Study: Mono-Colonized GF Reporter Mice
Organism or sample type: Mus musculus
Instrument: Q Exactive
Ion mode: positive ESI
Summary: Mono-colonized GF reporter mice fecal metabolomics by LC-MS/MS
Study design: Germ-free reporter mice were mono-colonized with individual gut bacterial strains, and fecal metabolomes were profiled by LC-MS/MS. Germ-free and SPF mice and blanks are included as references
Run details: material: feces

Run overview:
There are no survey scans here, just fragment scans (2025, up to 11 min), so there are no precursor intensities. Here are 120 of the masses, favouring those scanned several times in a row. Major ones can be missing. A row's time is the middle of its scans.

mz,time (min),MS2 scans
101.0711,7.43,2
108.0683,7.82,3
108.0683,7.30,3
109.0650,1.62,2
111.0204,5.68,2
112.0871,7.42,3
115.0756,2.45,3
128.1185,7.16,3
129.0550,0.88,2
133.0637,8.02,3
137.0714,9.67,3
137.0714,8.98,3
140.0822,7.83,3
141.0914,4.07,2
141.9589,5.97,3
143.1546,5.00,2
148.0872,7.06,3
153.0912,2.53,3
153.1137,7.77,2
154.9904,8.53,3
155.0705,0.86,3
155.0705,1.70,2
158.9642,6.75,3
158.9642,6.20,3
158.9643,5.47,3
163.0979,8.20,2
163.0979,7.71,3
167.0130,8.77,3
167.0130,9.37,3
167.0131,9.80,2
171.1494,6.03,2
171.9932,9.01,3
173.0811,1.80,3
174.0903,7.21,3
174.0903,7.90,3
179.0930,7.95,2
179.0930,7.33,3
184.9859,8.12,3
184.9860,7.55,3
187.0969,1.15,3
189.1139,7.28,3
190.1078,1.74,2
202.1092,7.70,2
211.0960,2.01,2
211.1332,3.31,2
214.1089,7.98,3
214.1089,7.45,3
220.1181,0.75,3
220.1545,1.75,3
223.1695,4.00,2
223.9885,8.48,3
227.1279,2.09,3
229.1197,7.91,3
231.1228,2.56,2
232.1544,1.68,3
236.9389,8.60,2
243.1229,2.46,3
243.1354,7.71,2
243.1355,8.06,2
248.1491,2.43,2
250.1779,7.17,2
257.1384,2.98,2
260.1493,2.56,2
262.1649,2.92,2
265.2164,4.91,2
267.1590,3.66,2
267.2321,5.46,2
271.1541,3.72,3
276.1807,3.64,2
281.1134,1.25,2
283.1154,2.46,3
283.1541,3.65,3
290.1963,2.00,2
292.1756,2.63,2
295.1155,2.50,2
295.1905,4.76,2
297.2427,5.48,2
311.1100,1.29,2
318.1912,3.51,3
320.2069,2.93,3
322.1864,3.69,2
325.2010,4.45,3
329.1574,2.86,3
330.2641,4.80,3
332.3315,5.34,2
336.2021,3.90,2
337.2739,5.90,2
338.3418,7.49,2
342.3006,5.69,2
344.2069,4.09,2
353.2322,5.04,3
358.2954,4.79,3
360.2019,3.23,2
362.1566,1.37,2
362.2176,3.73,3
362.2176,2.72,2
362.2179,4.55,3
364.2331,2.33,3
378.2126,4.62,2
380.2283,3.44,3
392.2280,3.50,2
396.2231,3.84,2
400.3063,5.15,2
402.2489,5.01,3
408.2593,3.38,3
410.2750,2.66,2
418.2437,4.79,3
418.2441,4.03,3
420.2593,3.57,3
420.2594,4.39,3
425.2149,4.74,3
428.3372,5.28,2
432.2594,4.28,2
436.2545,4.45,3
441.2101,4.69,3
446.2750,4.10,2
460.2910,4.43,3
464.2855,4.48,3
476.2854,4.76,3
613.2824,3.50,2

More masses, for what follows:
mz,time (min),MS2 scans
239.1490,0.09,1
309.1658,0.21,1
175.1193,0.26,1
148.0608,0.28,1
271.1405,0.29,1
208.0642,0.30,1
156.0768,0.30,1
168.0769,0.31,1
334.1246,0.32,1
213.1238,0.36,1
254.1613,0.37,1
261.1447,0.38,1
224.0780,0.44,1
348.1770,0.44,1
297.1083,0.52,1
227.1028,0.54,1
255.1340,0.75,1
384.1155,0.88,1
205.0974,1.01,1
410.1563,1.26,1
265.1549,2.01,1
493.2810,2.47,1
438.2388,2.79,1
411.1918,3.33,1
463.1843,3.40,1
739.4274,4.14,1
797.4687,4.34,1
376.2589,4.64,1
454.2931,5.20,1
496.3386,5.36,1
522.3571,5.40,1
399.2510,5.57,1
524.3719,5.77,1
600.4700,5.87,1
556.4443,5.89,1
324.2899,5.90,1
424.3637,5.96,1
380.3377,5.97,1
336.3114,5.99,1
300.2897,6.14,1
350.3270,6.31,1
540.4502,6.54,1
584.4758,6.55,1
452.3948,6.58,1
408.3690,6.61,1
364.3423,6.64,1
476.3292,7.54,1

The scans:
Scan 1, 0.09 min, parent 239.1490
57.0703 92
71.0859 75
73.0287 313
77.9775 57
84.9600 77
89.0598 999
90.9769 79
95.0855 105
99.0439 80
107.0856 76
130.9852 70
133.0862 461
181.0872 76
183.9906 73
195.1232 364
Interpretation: [M+H]+ of C10H22O6; a weak lead is pentaethylene glycol, OCCOCCOCCOCCOCCO or something close to it.
Fragment ions: 195.1232 = C8H19O5+ loss of C2H4O | 133.0862 = C6H13O3+ | 107.0856 = C8H11+ | 99.0439 = C5H7O2+ | 95.0855 = C7H11+ | 89.0598 = C4H9O2+ | 73.0287 = C3H5O2+ | 71.0859 = C5H11+ | 57.0703 = C4H9+
Chance of each structure for C10H22O6 [M+H]+: pentaethylene glycol, OCCOCCOCCOCCOCCO (0.38) | not listed (0.62)

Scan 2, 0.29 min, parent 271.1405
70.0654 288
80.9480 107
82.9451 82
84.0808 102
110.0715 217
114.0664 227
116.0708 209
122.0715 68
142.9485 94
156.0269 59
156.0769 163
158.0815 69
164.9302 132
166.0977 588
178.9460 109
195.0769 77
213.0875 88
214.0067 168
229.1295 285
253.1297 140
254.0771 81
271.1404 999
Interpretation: [M+H]+ of C11H18N4O4; best candidate, uncertain: CC(=O)NC(CCCNc1nc(O)c(C)[nH]1)C(=O)O. Class: Carboxylic acids and derivatives.
Fragment ions: 271.1404 = C11H19N4O4+ (precursor) | 253.1297 = C11H17N4O3+ loss of H2O | 229.1295 = C9H17N4O3+ loss of C2H2O | 213.0875 = C9H13N2O4+ loss of C2H6N2 | 195.0769 = C9H11N2O3+ loss of C2H8N2O | 166.0977 = C8H12N3O+ | 158.0815 = C7H12NO3+ | 156.0769 = C6H10N3O2+ | 122.0715 = C6H8N3+ | 116.0708 = C5H10NO2+ | 114.0664 = C4H8N3O+ | 110.0715 = C5H8N3+ | 84.0808 = C5H10N+ | 70.0654 = C4H8N+
Chance of each structure for C11H18N4O4 [M+H]+: CC(=O)NC(CCCNc1nc(O)c(C)[nH]1)C(=O)O (0.56) | not listed (0.44)

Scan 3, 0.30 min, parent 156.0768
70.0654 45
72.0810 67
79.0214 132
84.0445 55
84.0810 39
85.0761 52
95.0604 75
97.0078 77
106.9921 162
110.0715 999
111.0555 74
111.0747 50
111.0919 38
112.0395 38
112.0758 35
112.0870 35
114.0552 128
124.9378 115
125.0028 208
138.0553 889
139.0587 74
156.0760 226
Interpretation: Likely histidine, NC(Cc1c[nH]cn1)C(=O)O (C6H9N3O2, [M+H]+).

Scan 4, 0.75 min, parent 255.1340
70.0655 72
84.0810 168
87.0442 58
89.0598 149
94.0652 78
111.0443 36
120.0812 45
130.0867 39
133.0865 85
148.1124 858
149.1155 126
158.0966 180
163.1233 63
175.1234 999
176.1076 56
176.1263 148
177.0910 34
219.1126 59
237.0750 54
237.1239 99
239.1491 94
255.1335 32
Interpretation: [M+H]+ of C12H18N2O4; best candidate, uncertain: pyrraline, NC(CCCCn1c(C=O)ccc1CO)C(=O)O. Class: Carboxylic acids and derivatives.
Fragment ions: 255.1335 = C12H19N2O4+ (precursor) | 237.1239 = C12H17N2O3+ loss of H2O | 219.1126 = C12H15N2O2+ loss of 2 H2O | 176.1076 = C11H14NO+ loss of CH5NO3 | 175.1234 = C11H15N2+ loss of CH4O4 | 163.1233 = C10H15N2+ loss of C2H4O4 | 158.0966 = C11H12N+ | 148.1124 = C10H14N+ | 133.0865 = C6H13O3+ | 120.0812 = C8H10N+ | 94.0652 = C6H8N+ | 89.0598 = C4H9O2+ | 87.0442 = C4H7O2+ | 84.0810 = C5H10N+ | 70.0655 = C4H8N+
Chance of each structure for C12H18N2O4 [M+H]+: pyrraline, NC(CCCCn1c(C=O)ccc1CO)C(=O)O (0.54) | not listed (0.46)

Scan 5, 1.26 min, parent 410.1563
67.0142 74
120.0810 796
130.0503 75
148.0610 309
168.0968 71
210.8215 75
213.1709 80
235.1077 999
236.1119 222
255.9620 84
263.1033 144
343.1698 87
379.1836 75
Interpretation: [M+H]+ of C18H23N3O8; a weak lead is Asp-Phe-Glu, NC(CC(=O)O)C(=O)NC(Cc1ccccc1)C(=O)NC(CCC(=O)O)C(=O)O or something close to it.
Fragment ions: 263.1033 = C13H15N2O4+ | 235.1077 = C12H15N2O3+ | 148.0610 = C5H10NO4+ | 130.0503 = C5H8NO3+ | 120.0810 = C8H10N+

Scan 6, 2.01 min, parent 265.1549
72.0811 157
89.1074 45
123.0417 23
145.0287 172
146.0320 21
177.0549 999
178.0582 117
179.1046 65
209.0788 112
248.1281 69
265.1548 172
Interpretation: Tentative: Feruloylputrescine (C14H20N2O3, [M+H]+), COc1cc(C=CC(=O)NCCCCN)ccc1O, or a close isomer. Belongs to Phenylpropanoids and polyketides > Cinnamic acids and derivatives.
Fragment ions: 265.1548 = C14H21N2O3+ (precursor) | 248.1281 = C14H18NO3+ loss of NH3 | 177.0549 = C10H9O3+ loss of C4H12N2 | 145.0287 = C9H5O2+ | 89.1074 = C4H13N2+ | 72.0811 = C4H10N+

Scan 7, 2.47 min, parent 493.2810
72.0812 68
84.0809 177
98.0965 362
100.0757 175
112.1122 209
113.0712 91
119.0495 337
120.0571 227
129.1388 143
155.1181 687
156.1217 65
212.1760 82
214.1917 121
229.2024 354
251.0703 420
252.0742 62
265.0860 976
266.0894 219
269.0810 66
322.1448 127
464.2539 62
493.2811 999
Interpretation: [M+H]+ of C28H36N4O4; a weak lead is O=C1C2c3cc(ccc3OC2c2ccc(O)cc2)C2CC(O)=NCCCN1CCCCNCCCN2 or something close to it.
Fragment ions: 493.2811 = C28H37N4O4+ (precursor) | 464.2539 = C27H34N3O4+ loss of CH3N | 322.1448 = C20H20NO3+ | 269.0810 = C16H13O4+ | 265.0860 = C17H13O3+ | 251.0703 = C16H11O3+ | 229.2024 = C11H25N4O+ | 214.1917 = C11H24N3O+ | 212.1760 = C11H22N3O+ | 155.1181 = C8H15N2O+ | 129.1388 = C7H17N2+ | 120.0571 = C8H8O+• | 119.0495 = C8H7O+ | 113.0712 = C5H9N2O+ | 112.1122 = C7H14N+ | 100.0757 = C5H10NO+ | 98.0965 = C6H12N+ | 84.0809 = C5H10N+ | 72.0812 = C4H10N+
Chance of each structure for C28H36N4O4 [M+H]+: O=C1C2c3cc(ccc3OC2c2ccc(O)cc2)C2CC(O)=NCCCN1CCCCNCCCN2 (0.35) | O=C1CC2NCCCNCCCCN(CCCN1)C(=O)C=Cc1ccc(O)c(c1)Oc1ccc2cc1 (0.12) | O=C1CC2NCCCNCCCCN(CCCN1)C(=O)C1c3c(cccc32)OC1c1ccc(O)cc1 (0.11) | O=C1CC2NCCCCNCCCN(CCCN1)C(=O)C1c3cc2ccc3OC1c1ccc(O)cc1 (0.06) | not listed (0.36)

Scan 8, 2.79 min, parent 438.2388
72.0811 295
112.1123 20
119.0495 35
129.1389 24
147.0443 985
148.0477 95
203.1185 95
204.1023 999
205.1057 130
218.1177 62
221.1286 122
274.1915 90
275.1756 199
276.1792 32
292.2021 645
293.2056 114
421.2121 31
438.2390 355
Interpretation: [M+H]+, C25H31N3O4, O=C(C=Cc1ccc(O)cc1)NCCCCNCCCNC(=O)C=Cc1ccc(O)cc1, Dicoumaroyl Spermidine [level 2]. Class: Benzenoids > Benzene and substituted derivatives.
Fragment ions: 438.2390 = C25H32N3O4+ (precursor) | 421.2121 = C25H29N2O4+ loss of NH3 | 292.2021 = C16H26N3O2+ | 275.1756 = C16H23N2O2+ | 274.1915 = C16H24N3O+ | 221.1286 = C12H17N2O2+ from *NCCCNC(=O)C=Cc1ccc(O)cc1 | 204.1023 = C12H14NO2+ from *CCCNC(=O)C=Cc1ccc(O)cc1 | 203.1185 = C12H15N2O+ | 147.0443 = C9H7O2+ coumaroyl acylium | 129.1389 = C7H17N2+ | 119.0495 = C8H7O+ from *C=Cc1ccc(O)cc1 | 72.0811 = C4H10N+

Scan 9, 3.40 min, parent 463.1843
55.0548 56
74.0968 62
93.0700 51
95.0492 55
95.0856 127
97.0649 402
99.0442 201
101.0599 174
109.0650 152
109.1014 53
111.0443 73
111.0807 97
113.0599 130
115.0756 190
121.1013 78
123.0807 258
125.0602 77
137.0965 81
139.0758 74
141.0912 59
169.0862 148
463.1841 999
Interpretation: [M+Na]+ of C24H28N2O6; best candidate, uncertain: Diferuloyl putrescine, COc1cc(C=CC(=O)NCCCCNC(=O)C=Cc2ccc(O)c(OC)c2)ccc1O. Another ion of the same compound would help confirm this.
Fragment ions: 463.1841 = C24H28N2NaO6+ (precursor) | 169.0862 = C9H13O3+ | 141.0912 = C8H13O2+ | 139.0758 = C8H11O2+ | 125.0602 = C7H9O2+ | 115.0756 = C6H11O2+ | 113.0599 = C6H9O2+ | 111.0807 = C7H11O+ | 111.0443 = C6H7O2+ | 109.1014 = C8H13+ | 109.0650 = C7H9O+ | 101.0599 = C5H9O2+ | 99.0442 = C5H7O2+ | 97.0649 = C6H9O+ | 95.0856 = C7H11+ | 95.0492 = C6H7O+ | 93.0700 = C7H9+ | 74.0968 = C4H12N+ | 55.0548 = C4H7+

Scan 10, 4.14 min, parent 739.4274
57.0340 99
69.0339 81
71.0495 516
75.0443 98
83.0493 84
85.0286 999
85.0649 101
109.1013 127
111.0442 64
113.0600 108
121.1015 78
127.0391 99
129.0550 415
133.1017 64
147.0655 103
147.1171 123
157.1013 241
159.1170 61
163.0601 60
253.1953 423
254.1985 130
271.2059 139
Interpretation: [M+H]+ of C39H62O13; a weak lead is CC1OC(OC2C(OC3CCC4(C)C(=CCC5C4CCC4(C)C5CC5OC6(CCC(CO)CO6)C(C)C54)C3)OC(CO)C(O)C2O)C(O)C(O)C1O or something close to it. Class: Steroids and steroid derivatives.
Fragment ions: 271.2059 = C19H27O+ | 253.1953 = C19H25+ | 163.0601 = C6H11O5+ | 159.1170 = C12H15+ | 157.1013 = C12H13+ | 147.1171 = C11H15+ | 147.0655 = C6H11O4+ | 133.1017 = C10H13+ | 129.0550 = C6H9O3+ | 127.0391 = C6H7O3+ | 113.0600 = C6H9O2+ | 111.0442 = C6H7O2+ | 109.1013 = C8H13+ | 85.0649 = C5H9O+ | 85.0286 = C4H5O2+ | 83.0493 = C5H7O+ | 75.0443 = C3H7O2+ | 71.0495 = C4H7O+ | 69.0339 = C4H5O+ | 57.0340 = C3H5O+

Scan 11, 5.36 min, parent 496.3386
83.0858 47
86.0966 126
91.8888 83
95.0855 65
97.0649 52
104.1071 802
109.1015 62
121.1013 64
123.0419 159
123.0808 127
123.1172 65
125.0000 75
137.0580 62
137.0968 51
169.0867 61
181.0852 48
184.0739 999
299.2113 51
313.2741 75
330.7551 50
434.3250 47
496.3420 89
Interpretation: lysophosphatidylcholine; LPC 16:0; C24H50NO7P; [M+H]+.
Fragment ions: 496.3420 = C24H51NO7P+ (precursor) | 313.2741 = C19H37O3+ | 184.0739 = C5H15NO4P+ | 169.0867 = C9H13O3+ | 125.0000 = C2H6O4P+ | 123.1172 = C9H15+ | 109.1015 = C8H13+ | 104.1071 = C5H14NO+ | 97.0649 = C6H9O+ | 95.0855 = C7H11+ | 86.0966 = C5H12N+ | 83.0858 = C6H11+

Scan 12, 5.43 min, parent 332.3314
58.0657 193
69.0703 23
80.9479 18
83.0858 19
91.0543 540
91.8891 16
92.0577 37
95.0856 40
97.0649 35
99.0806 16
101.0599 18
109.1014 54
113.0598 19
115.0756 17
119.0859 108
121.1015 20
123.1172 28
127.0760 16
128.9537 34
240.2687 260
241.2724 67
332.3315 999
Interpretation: Benzyl-dimethyl-tetradecylammonium, CCCCCCCCCCCCCC[N+](C)(C)Cc1ccccc1 or a close isomer (C23H42N, [M]+). Class: Benzene and substituted derivatives.
Fragment ions: 332.3315 = C23H42N+ (precursor) | 240.2687 = C16H34N+ loss of C7H8 | 123.1172 = C9H15+ | 119.0859 = C9H11+ | 109.1014 = C8H13+ | 95.0856 = C7H11+ | 91.0543 = C7H7+ | 69.0703 = C5H9+ | 58.0657 = C3H8N+

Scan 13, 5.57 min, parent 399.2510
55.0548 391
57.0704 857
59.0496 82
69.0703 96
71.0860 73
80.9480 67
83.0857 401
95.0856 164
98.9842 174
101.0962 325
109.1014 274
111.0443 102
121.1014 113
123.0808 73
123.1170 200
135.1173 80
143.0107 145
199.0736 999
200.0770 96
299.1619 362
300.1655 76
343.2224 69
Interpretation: C18H39O7P, seen as [M+H]+; assigned to Tri(butoxyethyl)phosphate, CCCCOCCOP(=O)(OCCOCCCC)OCCOCCCC. Class: Organic phosphoric acids and derivatives.
Fragment ions: 299.1619 = C12H28O6P+ from *OP(=O)(OCCOCCCC)OCCOCCCC | 199.0736 = C6H16O5P+ | 143.0107 = C2H8O5P+ | 135.1173 = C10H15+ | 123.1170 = C9H15+ | 111.0443 = C6H7O2+ | 109.1014 = C8H13+ | 101.0962 = C6H13O+ from *CCOCCCC | 98.9842 = H4O4P+ | 95.0856 = C7H11+ | 83.0857 = C6H11+ | 71.0860 = C5H11+ | 69.0703 = C5H9+ | 59.0496 = C3H7O+ | 57.0704 = C4H9+ from *CCCC | 55.0548 = C4H7+
Chance of each structure for C18H39O7P [M+H]+: Tri(butoxyethyl)phosphate, CCCCOCCOP(=O)(OCCOCCCC)OCCOCCCC (0.91) | not listed (0.09)

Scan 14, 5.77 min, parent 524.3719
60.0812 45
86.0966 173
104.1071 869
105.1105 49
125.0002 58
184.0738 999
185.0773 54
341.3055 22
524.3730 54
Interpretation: Level 3: LPC 18:0 | C26H54NO7P | [M+H]+.
Fragment ions: 524.3730 = C26H55NO7P+ (precursor) | 184.0738 = C5H15NO4P+ | 125.0002 = C2H6O4P+ | 104.1071 = C5H14NO+ | 86.0966 = C5H12N+ | 60.0812 = C3H10N+

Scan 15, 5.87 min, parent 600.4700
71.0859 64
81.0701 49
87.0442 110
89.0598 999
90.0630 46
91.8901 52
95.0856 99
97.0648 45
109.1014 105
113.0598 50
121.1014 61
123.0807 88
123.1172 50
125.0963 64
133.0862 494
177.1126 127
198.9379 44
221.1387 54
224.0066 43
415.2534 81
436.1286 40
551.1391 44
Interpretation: [M+NH4]+ of C30H62O10; probably Polidocanol, CCCCCCCCCCCCOCCOCCOCCOCCOCCOCCOCCOCCOCCO or a near isomer. Class: Organooxygen compounds.
Fragment ions: 415.2534 = C18H39O10+ | 221.1387 = C10H21O5+ | 177.1126 = C8H17O4+ | 133.0862 = C6H13O3+ | 125.0963 = C8H13O+ | 123.1172 = C9H15+ | 113.0598 = C6H9O2+ | 109.1014 = C8H13+ | 97.0648 = C6H9O+ | 95.0856 = C7H11+ | 89.0598 = C4H9O2+ | 87.0442 = C4H7O2+ | 81.0701 = C6H9+ | 71.0859 = C5H11+

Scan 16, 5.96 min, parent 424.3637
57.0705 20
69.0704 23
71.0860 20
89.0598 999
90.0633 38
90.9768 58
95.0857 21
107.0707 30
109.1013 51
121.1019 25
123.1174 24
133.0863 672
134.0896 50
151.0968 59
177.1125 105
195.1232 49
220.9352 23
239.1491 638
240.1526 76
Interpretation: [M+NH4]+ of C22H46O6; probably Laureth-5, CCCCCCCCCCCCOCCOCCOCCOCCOCCO or a near isomer. Class: Organooxygen compounds.
Fragment ions: 239.1491 = C10H23O6+ | 195.1232 = C8H19O5+ | 151.0968 = C6H15O4+ | 109.1013 = C8H13+
Chance of each structure for C22H46O6 [M+NH4]+: Laureth-5, CCCCCCCCCCCCOCCOCCOCCOCCOCCO (0.49) | CCCCCCCCCCC(C)OCCOCCOCCOCCOCCO (0.17) | CCCCCCCCCC(CC)OCCOCCOCCOCCOCCO (0.09) | CCCCCCCC(CCCC)OCCOCCOCCOCCOCCO (0.04) | not listed (0.21)

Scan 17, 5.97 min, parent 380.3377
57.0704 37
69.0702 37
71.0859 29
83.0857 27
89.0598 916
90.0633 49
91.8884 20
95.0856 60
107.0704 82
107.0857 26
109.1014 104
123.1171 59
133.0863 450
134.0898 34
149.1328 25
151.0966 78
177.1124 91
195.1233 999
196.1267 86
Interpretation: [M+NH4]+ of C20H42O5; a weak lead is 3,6,9,12-Tetraoxatetracosan-1-ol, CCCCCCCCCCCCOCCOCCOCCOCCO or something close to it. Class: Organooxygen compounds.
Fragment ions: 195.1233 = C8H19O5+ | 151.0966 = C6H15O4+ | 123.1171 = C9H15+ | 109.1014 = C8H13+ | 107.0704 = C4H11O3+ | 95.0856 = C7H11+

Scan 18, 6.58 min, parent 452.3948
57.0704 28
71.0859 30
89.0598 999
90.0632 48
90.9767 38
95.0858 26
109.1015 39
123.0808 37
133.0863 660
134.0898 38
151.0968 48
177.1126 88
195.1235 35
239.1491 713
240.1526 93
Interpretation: [M+NH4]+ of C24H50O6; probably CCCCCCCCCCCCCCOCCOCCOCCOCCOCCO or a near isomer. Class: Organooxygen compounds.
Fragment ions: 239.1491 = C10H23O6+ | 151.0968 = C6H15O4+

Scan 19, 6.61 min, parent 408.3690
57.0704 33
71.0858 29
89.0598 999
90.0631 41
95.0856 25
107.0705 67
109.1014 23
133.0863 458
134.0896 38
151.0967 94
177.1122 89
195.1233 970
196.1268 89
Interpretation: [M+NH4]+ of C22H46O5; a weak lead is 2-[2-[2-(2-tetradecoxyethoxy)ethoxy]ethoxy]ethanol, CCCCCCCCCCCCCCOCCOCCOCCOCCO or something close to it. Class: Organooxygen compounds.
Fragment ions: 195.1233 = C8H19O5+ | 151.0967 = C6H15O4+ | 107.0705 = C4H11O3+

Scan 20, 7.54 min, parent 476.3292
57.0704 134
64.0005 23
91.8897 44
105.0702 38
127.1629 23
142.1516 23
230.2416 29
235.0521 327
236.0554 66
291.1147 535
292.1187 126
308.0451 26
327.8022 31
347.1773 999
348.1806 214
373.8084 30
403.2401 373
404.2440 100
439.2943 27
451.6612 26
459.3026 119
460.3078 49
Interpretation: [M+NH4]+ of C28H43O3P; best candidate, uncertain: bis(2,4-ditert-butylphenyl) hydrogen phosphite, CC(C)(C)c1ccc(OP(O)Oc2ccc(C(C)(C)C)cc2C(C)(C)C)c(C(C)(C)C)c1. Class: Benzene and substituted derivatives.
Fragment ions: 459.3026 = C28H44O3P+ loss of NH3 | 403.2401 = C24H36O3P+ loss of C4H11N | 347.1773 = C20H28O3P+ | 291.1147 = C16H20O3P+ | 235.0521 = C12H12O3P+ | 57.0704 = C4H9+
Chance of each structure for C28H43O3P [M+NH4]+: bis(2,4-ditert-butylphenyl) hydrogen phosphite, CC(C)(C)c1ccc(OP(O)Oc2ccc(C(C)(C)C)cc2C(C)(C)C)c(C(C)(C)C)c1 (0.58) | not listed (0.42)

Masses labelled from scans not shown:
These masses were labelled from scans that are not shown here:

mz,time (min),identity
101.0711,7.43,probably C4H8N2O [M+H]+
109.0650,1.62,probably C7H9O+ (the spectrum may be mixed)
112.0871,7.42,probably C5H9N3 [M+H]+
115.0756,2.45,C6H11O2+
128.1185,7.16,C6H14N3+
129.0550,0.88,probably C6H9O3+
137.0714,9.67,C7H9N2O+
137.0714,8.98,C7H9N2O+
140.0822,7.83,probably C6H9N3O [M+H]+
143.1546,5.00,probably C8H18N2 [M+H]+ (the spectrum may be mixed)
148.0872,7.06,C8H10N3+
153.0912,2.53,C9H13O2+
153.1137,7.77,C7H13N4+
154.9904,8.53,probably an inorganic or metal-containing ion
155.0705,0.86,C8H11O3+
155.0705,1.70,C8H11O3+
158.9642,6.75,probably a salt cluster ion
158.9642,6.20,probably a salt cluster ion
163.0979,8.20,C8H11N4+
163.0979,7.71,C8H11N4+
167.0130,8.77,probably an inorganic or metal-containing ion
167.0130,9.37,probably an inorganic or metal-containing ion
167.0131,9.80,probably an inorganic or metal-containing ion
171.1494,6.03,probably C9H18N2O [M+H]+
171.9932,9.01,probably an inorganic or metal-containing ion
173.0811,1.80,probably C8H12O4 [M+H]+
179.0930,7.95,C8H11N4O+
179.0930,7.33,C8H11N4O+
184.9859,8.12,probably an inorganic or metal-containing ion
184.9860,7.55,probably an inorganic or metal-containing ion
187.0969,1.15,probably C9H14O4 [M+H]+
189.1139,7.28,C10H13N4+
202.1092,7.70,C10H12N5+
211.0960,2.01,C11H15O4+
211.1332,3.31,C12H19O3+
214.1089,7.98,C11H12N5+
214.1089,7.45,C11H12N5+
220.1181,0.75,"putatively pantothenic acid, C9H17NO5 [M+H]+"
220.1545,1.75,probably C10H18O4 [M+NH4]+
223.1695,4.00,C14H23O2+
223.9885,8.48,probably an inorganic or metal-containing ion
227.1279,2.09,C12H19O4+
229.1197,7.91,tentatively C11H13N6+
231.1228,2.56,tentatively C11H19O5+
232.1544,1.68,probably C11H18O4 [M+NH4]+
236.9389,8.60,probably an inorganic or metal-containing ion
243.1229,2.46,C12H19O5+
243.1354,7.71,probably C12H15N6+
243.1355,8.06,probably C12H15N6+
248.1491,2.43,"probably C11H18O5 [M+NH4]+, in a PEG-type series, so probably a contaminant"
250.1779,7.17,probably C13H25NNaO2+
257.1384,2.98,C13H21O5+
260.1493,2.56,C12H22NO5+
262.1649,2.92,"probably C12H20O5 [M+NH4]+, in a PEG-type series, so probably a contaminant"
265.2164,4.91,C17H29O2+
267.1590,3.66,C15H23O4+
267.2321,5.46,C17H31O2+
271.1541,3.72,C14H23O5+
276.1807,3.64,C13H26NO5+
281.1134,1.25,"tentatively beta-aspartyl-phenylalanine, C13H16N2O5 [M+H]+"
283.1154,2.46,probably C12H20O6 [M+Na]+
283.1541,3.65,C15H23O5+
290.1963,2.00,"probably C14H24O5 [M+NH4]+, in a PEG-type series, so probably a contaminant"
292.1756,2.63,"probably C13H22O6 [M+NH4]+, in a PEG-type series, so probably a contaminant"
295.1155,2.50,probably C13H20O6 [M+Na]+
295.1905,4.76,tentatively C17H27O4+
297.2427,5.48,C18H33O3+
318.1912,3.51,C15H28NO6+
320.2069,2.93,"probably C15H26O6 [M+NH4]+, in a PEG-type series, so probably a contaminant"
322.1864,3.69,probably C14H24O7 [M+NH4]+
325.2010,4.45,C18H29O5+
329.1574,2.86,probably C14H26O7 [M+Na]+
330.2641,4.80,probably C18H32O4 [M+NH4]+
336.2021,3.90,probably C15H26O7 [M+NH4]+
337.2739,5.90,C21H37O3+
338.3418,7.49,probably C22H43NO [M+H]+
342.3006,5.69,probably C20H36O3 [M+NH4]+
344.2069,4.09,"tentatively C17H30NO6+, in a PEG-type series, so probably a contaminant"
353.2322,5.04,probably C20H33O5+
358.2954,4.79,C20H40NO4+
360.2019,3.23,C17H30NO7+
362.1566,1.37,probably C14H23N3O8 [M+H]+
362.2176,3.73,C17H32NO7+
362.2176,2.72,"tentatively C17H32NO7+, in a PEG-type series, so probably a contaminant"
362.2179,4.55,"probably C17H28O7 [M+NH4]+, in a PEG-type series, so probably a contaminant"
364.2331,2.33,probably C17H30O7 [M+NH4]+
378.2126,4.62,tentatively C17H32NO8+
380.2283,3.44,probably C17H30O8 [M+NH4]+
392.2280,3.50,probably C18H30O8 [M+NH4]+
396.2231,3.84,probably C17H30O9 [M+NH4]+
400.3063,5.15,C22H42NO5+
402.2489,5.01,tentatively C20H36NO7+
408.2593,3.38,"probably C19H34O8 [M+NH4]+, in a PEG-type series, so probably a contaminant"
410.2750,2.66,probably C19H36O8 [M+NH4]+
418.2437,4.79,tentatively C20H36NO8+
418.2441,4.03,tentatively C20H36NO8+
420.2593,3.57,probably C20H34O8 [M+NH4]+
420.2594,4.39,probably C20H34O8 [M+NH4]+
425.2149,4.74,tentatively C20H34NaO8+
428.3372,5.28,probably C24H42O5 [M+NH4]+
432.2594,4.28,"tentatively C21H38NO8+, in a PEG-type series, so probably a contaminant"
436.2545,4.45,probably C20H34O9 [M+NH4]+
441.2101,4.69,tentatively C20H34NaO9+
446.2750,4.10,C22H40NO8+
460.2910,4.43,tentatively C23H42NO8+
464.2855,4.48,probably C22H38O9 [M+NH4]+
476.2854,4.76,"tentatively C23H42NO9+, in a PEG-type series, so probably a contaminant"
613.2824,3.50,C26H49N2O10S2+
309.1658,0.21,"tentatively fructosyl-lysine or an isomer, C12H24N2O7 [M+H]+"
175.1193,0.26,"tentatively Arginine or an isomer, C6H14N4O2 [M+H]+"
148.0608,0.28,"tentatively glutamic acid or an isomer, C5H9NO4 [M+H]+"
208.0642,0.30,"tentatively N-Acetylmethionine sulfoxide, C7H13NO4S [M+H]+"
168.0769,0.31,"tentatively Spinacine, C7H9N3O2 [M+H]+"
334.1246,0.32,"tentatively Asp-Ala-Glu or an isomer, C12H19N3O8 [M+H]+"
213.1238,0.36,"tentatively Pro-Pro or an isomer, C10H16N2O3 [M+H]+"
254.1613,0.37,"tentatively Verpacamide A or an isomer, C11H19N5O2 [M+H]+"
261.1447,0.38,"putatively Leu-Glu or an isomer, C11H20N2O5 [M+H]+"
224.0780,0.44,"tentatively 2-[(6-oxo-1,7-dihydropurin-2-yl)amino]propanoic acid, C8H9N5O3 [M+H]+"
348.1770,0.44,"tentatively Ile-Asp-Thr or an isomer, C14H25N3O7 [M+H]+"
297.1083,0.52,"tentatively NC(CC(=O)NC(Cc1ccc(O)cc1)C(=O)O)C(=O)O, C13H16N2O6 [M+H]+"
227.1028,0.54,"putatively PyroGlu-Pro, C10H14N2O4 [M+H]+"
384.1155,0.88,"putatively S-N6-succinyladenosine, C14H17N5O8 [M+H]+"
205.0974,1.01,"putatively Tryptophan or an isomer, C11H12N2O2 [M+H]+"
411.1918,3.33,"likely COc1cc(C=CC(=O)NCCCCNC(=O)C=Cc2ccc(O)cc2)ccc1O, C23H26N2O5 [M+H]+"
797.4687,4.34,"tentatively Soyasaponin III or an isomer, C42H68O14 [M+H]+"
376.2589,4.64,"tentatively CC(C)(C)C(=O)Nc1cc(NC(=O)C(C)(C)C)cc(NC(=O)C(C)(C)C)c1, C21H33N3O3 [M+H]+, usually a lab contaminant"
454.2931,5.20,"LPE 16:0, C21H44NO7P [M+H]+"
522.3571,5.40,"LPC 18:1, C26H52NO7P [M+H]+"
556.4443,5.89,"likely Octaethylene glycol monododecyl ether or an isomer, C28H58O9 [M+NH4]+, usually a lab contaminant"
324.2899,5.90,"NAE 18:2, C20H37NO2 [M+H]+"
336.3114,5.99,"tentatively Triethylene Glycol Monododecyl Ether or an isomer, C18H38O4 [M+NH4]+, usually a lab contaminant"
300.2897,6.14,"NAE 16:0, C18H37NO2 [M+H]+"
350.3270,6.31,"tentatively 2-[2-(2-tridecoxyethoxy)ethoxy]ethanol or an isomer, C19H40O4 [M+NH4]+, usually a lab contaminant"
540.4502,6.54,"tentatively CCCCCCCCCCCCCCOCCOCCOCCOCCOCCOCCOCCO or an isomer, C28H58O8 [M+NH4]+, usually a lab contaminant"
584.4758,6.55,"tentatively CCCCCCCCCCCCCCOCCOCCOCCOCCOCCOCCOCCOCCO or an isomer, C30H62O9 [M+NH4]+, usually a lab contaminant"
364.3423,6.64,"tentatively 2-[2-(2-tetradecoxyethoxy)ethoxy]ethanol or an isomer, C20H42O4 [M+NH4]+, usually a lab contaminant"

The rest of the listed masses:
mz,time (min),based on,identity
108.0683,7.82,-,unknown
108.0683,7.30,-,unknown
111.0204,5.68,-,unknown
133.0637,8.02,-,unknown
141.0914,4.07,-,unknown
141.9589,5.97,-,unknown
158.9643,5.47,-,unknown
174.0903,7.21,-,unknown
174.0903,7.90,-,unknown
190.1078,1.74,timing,probably [M+NH4]+ of the molecule that gives 173.0811 (C8H12O4)
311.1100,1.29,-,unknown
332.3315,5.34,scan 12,"Benzyl-dimethyl-tetradecylammonium or an isomer, C23H42N [M]+, usually a lab contaminant"
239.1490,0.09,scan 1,"tentatively pentaethylene glycol or an isomer, C10H22O6 [M+H]+, usually a lab contaminant"
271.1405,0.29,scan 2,"tentatively CC(=O)NC(CCCNc1nc(O)c(C)[nH]1)C(=O)O, C11H18N4O4 [M+H]+"
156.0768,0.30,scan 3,"likely histidine, C6H9N3O2 [M+H]+"
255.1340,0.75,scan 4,"tentatively pyrraline, C12H18N2O4 [M+H]+"
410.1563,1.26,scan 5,"tentatively Asp-Phe-Glu or an isomer, C18H23N3O8 [M+H]+"
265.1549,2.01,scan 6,"tentatively Feruloylputrescine or an isomer, C14H20N2O3 [M+H]+"
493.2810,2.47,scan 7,"tentatively O=C1C2c3cc(ccc3OC2c2ccc(O)cc2)C2CC(O)=NCCCN1CCCCNCCCN2 or an isomer, C28H36N4O4 [M+H]+"
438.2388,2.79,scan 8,"putatively Dicoumaroyl Spermidine, C25H31N3O4 [M+H]+"
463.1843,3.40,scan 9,"tentatively Diferuloyl putrescine, C24H28N2O6 [M+Na]+"
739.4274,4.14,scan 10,"tentatively CC1OC(OC2C(OC3CCC4(C)C(=CCC5C4CCC4(C)C5CC5OC6(CCC(CO)CO6)C(C)C54)C3)OC(CO)C(O)C2O)C(O)C(O)C1O or an isomer, C39H62O13 [M+H]+"
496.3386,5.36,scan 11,"LPC 16:0, C24H50NO7P [M+H]+"
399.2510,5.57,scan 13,"Tri(butoxyethyl)phosphate, C18H39O7P [M+H]+, usually a lab contaminant"
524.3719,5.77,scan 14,"LPC 18:0, C26H54NO7P [M+H]+"
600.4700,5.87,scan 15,"likely Polidocanol or an isomer, C30H62O10 [M+NH4]+, usually a lab contaminant"
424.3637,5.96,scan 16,"likely Laureth-5 or an isomer, C22H46O6 [M+NH4]+, usually a lab contaminant"
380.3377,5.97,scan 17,"tentatively 3,6,9,12-Tetraoxatetracosan-1-ol or an isomer, C20H42O5 [M+NH4]+, usually a lab contaminant"
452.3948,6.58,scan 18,"likely CCCCCCCCCCCCCCOCCOCCOCCOCCOCCO or an isomer, C24H50O6 [M+NH4]+, usually a lab contaminant"
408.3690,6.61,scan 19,"tentatively 2-[2-[2-(2-tetradecoxyethoxy)ethoxy]ethoxy]ethanol or an isomer, C22H46O5 [M+NH4]+, usually a lab contaminant"
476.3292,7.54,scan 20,"tentatively bis(2,4-ditert-butylphenyl) hydrogen phosphite, C28H43O3P [M+NH4]+, usually a lab contaminant"

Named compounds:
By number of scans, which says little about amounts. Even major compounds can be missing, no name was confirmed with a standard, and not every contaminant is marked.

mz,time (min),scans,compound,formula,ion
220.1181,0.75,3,putatively pantothenic acid,C9H17NO5,[M+H]+
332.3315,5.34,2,"Benzyl-dimethyl-tetradecylammonium or an isomer, usually a lab contaminant",C23H42N,[M]+
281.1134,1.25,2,tentatively beta-aspartyl-phenylalanine,C13H16N2O5,[M+H]+
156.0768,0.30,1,likely histidine,C6H9N3O2,[M+H]+
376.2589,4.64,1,"tentatively CC(C)(C)C(=O)Nc1cc(NC(=O)C(C)(C)C)cc(NC(=O)C(C)(C)C)c1, usually a lab contaminant",C21H33N3O3,[M+H]+
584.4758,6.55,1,"tentatively CCCCCCCCCCCCCCOCCOCCOCCOCCOCCOCCOCCOCCO or an isomer, usually a lab contaminant",C30H62O9,[M+NH4]+
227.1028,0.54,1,putatively PyroGlu-Pro,C10H14N2O4,[M+H]+
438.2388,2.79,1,putatively Dicoumaroyl Spermidine,C25H31N3O4,[M+H]+
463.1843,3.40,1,tentatively Diferuloyl putrescine,C24H28N2O6,[M+Na]+
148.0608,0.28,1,tentatively glutamic acid or an isomer,C5H9NO4,[M+H]+
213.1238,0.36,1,tentatively Pro-Pro or an isomer,C10H16N2O3,[M+H]+
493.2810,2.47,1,tentatively O=C1C2c3cc(ccc3OC2c2ccc(O)cc2)C2CC(O)=NCCCN1CCCCNCCCN2 or an isomer,C28H36N4O4,[M+H]+
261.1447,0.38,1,putatively Leu-Glu or an isomer,C11H20N2O5,[M+H]+
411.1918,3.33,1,likely COc1cc(C=CC(=O)NCCCCNC(=O)C=Cc2ccc(O)cc2)ccc1O,C23H26N2O5,[M+H]+
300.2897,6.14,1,NAE 16:0,C18H37NO2,[M+H]+
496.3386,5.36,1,LPC 16:0,C24H50NO7P,[M+H]+
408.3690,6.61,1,"tentatively 2-[2-[2-(2-tetradecoxyethoxy)ethoxy]ethoxy]ethanol or an isomer, usually a lab contaminant",C22H46O5,[M+NH4]+
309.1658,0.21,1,tentatively fructosyl-lysine or an isomer,C12H24N2O7,[M+H]+
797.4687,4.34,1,tentatively Soyasaponin III or an isomer,C42H68O14,[M+H]+
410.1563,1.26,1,tentatively Asp-Phe-Glu or an isomer,C18H23N3O8,[M+H]+
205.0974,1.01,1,putatively Tryptophan or an isomer,C11H12N2O2,[M+H]+
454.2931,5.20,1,LPE 16:0,C21H44NO7P,[M+H]+
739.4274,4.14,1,tentatively CC1OC(OC2C(OC3CCC4(C)C(=CCC5C4CCC4(C)C5CC5OC6(CCC(CO)CO6)C(C)C54)C3)OC(CO)C(O)C2O)C(O)C(O)C1O or an isomer,C39H62O13,[M+H]+
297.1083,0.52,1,tentatively NC(CC(=O)NC(Cc1ccc(O)cc1)C(=O)O)C(=O)O,C13H16N2O6,[M+H]+
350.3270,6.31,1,"tentatively 2-[2-(2-tridecoxyethoxy)ethoxy]ethanol or an isomer, usually a lab contaminant",C19H40O4,[M+NH4]+
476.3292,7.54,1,"tentatively bis(2,4-ditert-butylphenyl) hydrogen phosphite, usually a lab contaminant",C28H43O3P,[M+NH4]+
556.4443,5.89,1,"likely Octaethylene glycol monododecyl ether or an isomer, usually a lab contaminant",C28H58O9,[M+NH4]+
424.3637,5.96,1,"likely Laureth-5 or an isomer, usually a lab contaminant",C22H46O6,[M+NH4]+
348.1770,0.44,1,tentatively Ile-Asp-Thr or an isomer,C14H25N3O7,[M+H]+
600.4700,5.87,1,"likely Polidocanol or an isomer, usually a lab contaminant",C30H62O10,[M+NH4]+
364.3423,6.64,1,"tentatively 2-[2-(2-tetradecoxyethoxy)ethoxy]ethanol or an isomer, usually a lab contaminant",C20H42O4,[M+NH4]+
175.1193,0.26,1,tentatively Arginine or an isomer,C6H14N4O2,[M+H]+
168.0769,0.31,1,tentatively Spinacine,C7H9N3O2,[M+H]+
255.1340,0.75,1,tentatively pyrraline,C12H18N2O4,[M+H]+
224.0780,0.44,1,"tentatively 2-[(6-oxo-1,7-dihydropurin-2-yl)amino]propanoic acid",C8H9N5O3,[M+H]+
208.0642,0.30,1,tentatively N-Acetylmethionine sulfoxide,C7H13NO4S,[M+H]+
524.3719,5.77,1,LPC 18:0,C26H54NO7P,[M+H]+
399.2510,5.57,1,"Tri(butoxyethyl)phosphate, usually a lab contaminant",C18H39O7P,[M+H]+
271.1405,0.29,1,tentatively CC(=O)NC(CCCNc1nc(O)c(C)[nH]1)C(=O)O,C11H18N4O4,[M+H]+
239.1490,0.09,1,"tentatively pentaethylene glycol or an isomer, usually a lab contaminant",C10H22O6,[M+H]+
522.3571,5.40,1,LPC 18:1,C26H52NO7P,[M+H]+
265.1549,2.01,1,tentatively Feruloylputrescine or an isomer,C14H20N2O3,[M+H]+
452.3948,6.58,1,"likely CCCCCCCCCCCCCCOCCOCCOCCOCCOCCO or an isomer, usually a lab contaminant",C24H50O6,[M+NH4]+
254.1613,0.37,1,tentatively Verpacamide A or an isomer,C11H19N5O2,[M+H]+
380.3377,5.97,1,"tentatively 3,6,9,12-Tetraoxatetracosan-1-ol or an isomer, usually a lab contaminant",C20H42O5,[M+NH4]+
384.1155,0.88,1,putatively S-N6-succinyladenosine,C14H17N5O8,[M+H]+
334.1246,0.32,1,tentatively Asp-Ala-Glu or an isomer,C12H19N3O8,[M+H]+
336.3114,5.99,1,"tentatively Triethylene Glycol Monododecyl Ether or an isomer, usually a lab contaminant",C18H38O4,[M+NH4]+
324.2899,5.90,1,NAE 18:2,C20H37NO2,[M+H]+
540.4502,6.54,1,"tentatively CCCCCCCCCCCCCCOCCOCCOCCOCCOCCOCCOCCO or an isomer, usually a lab contaminant",C28H58O8,[M+NH4]+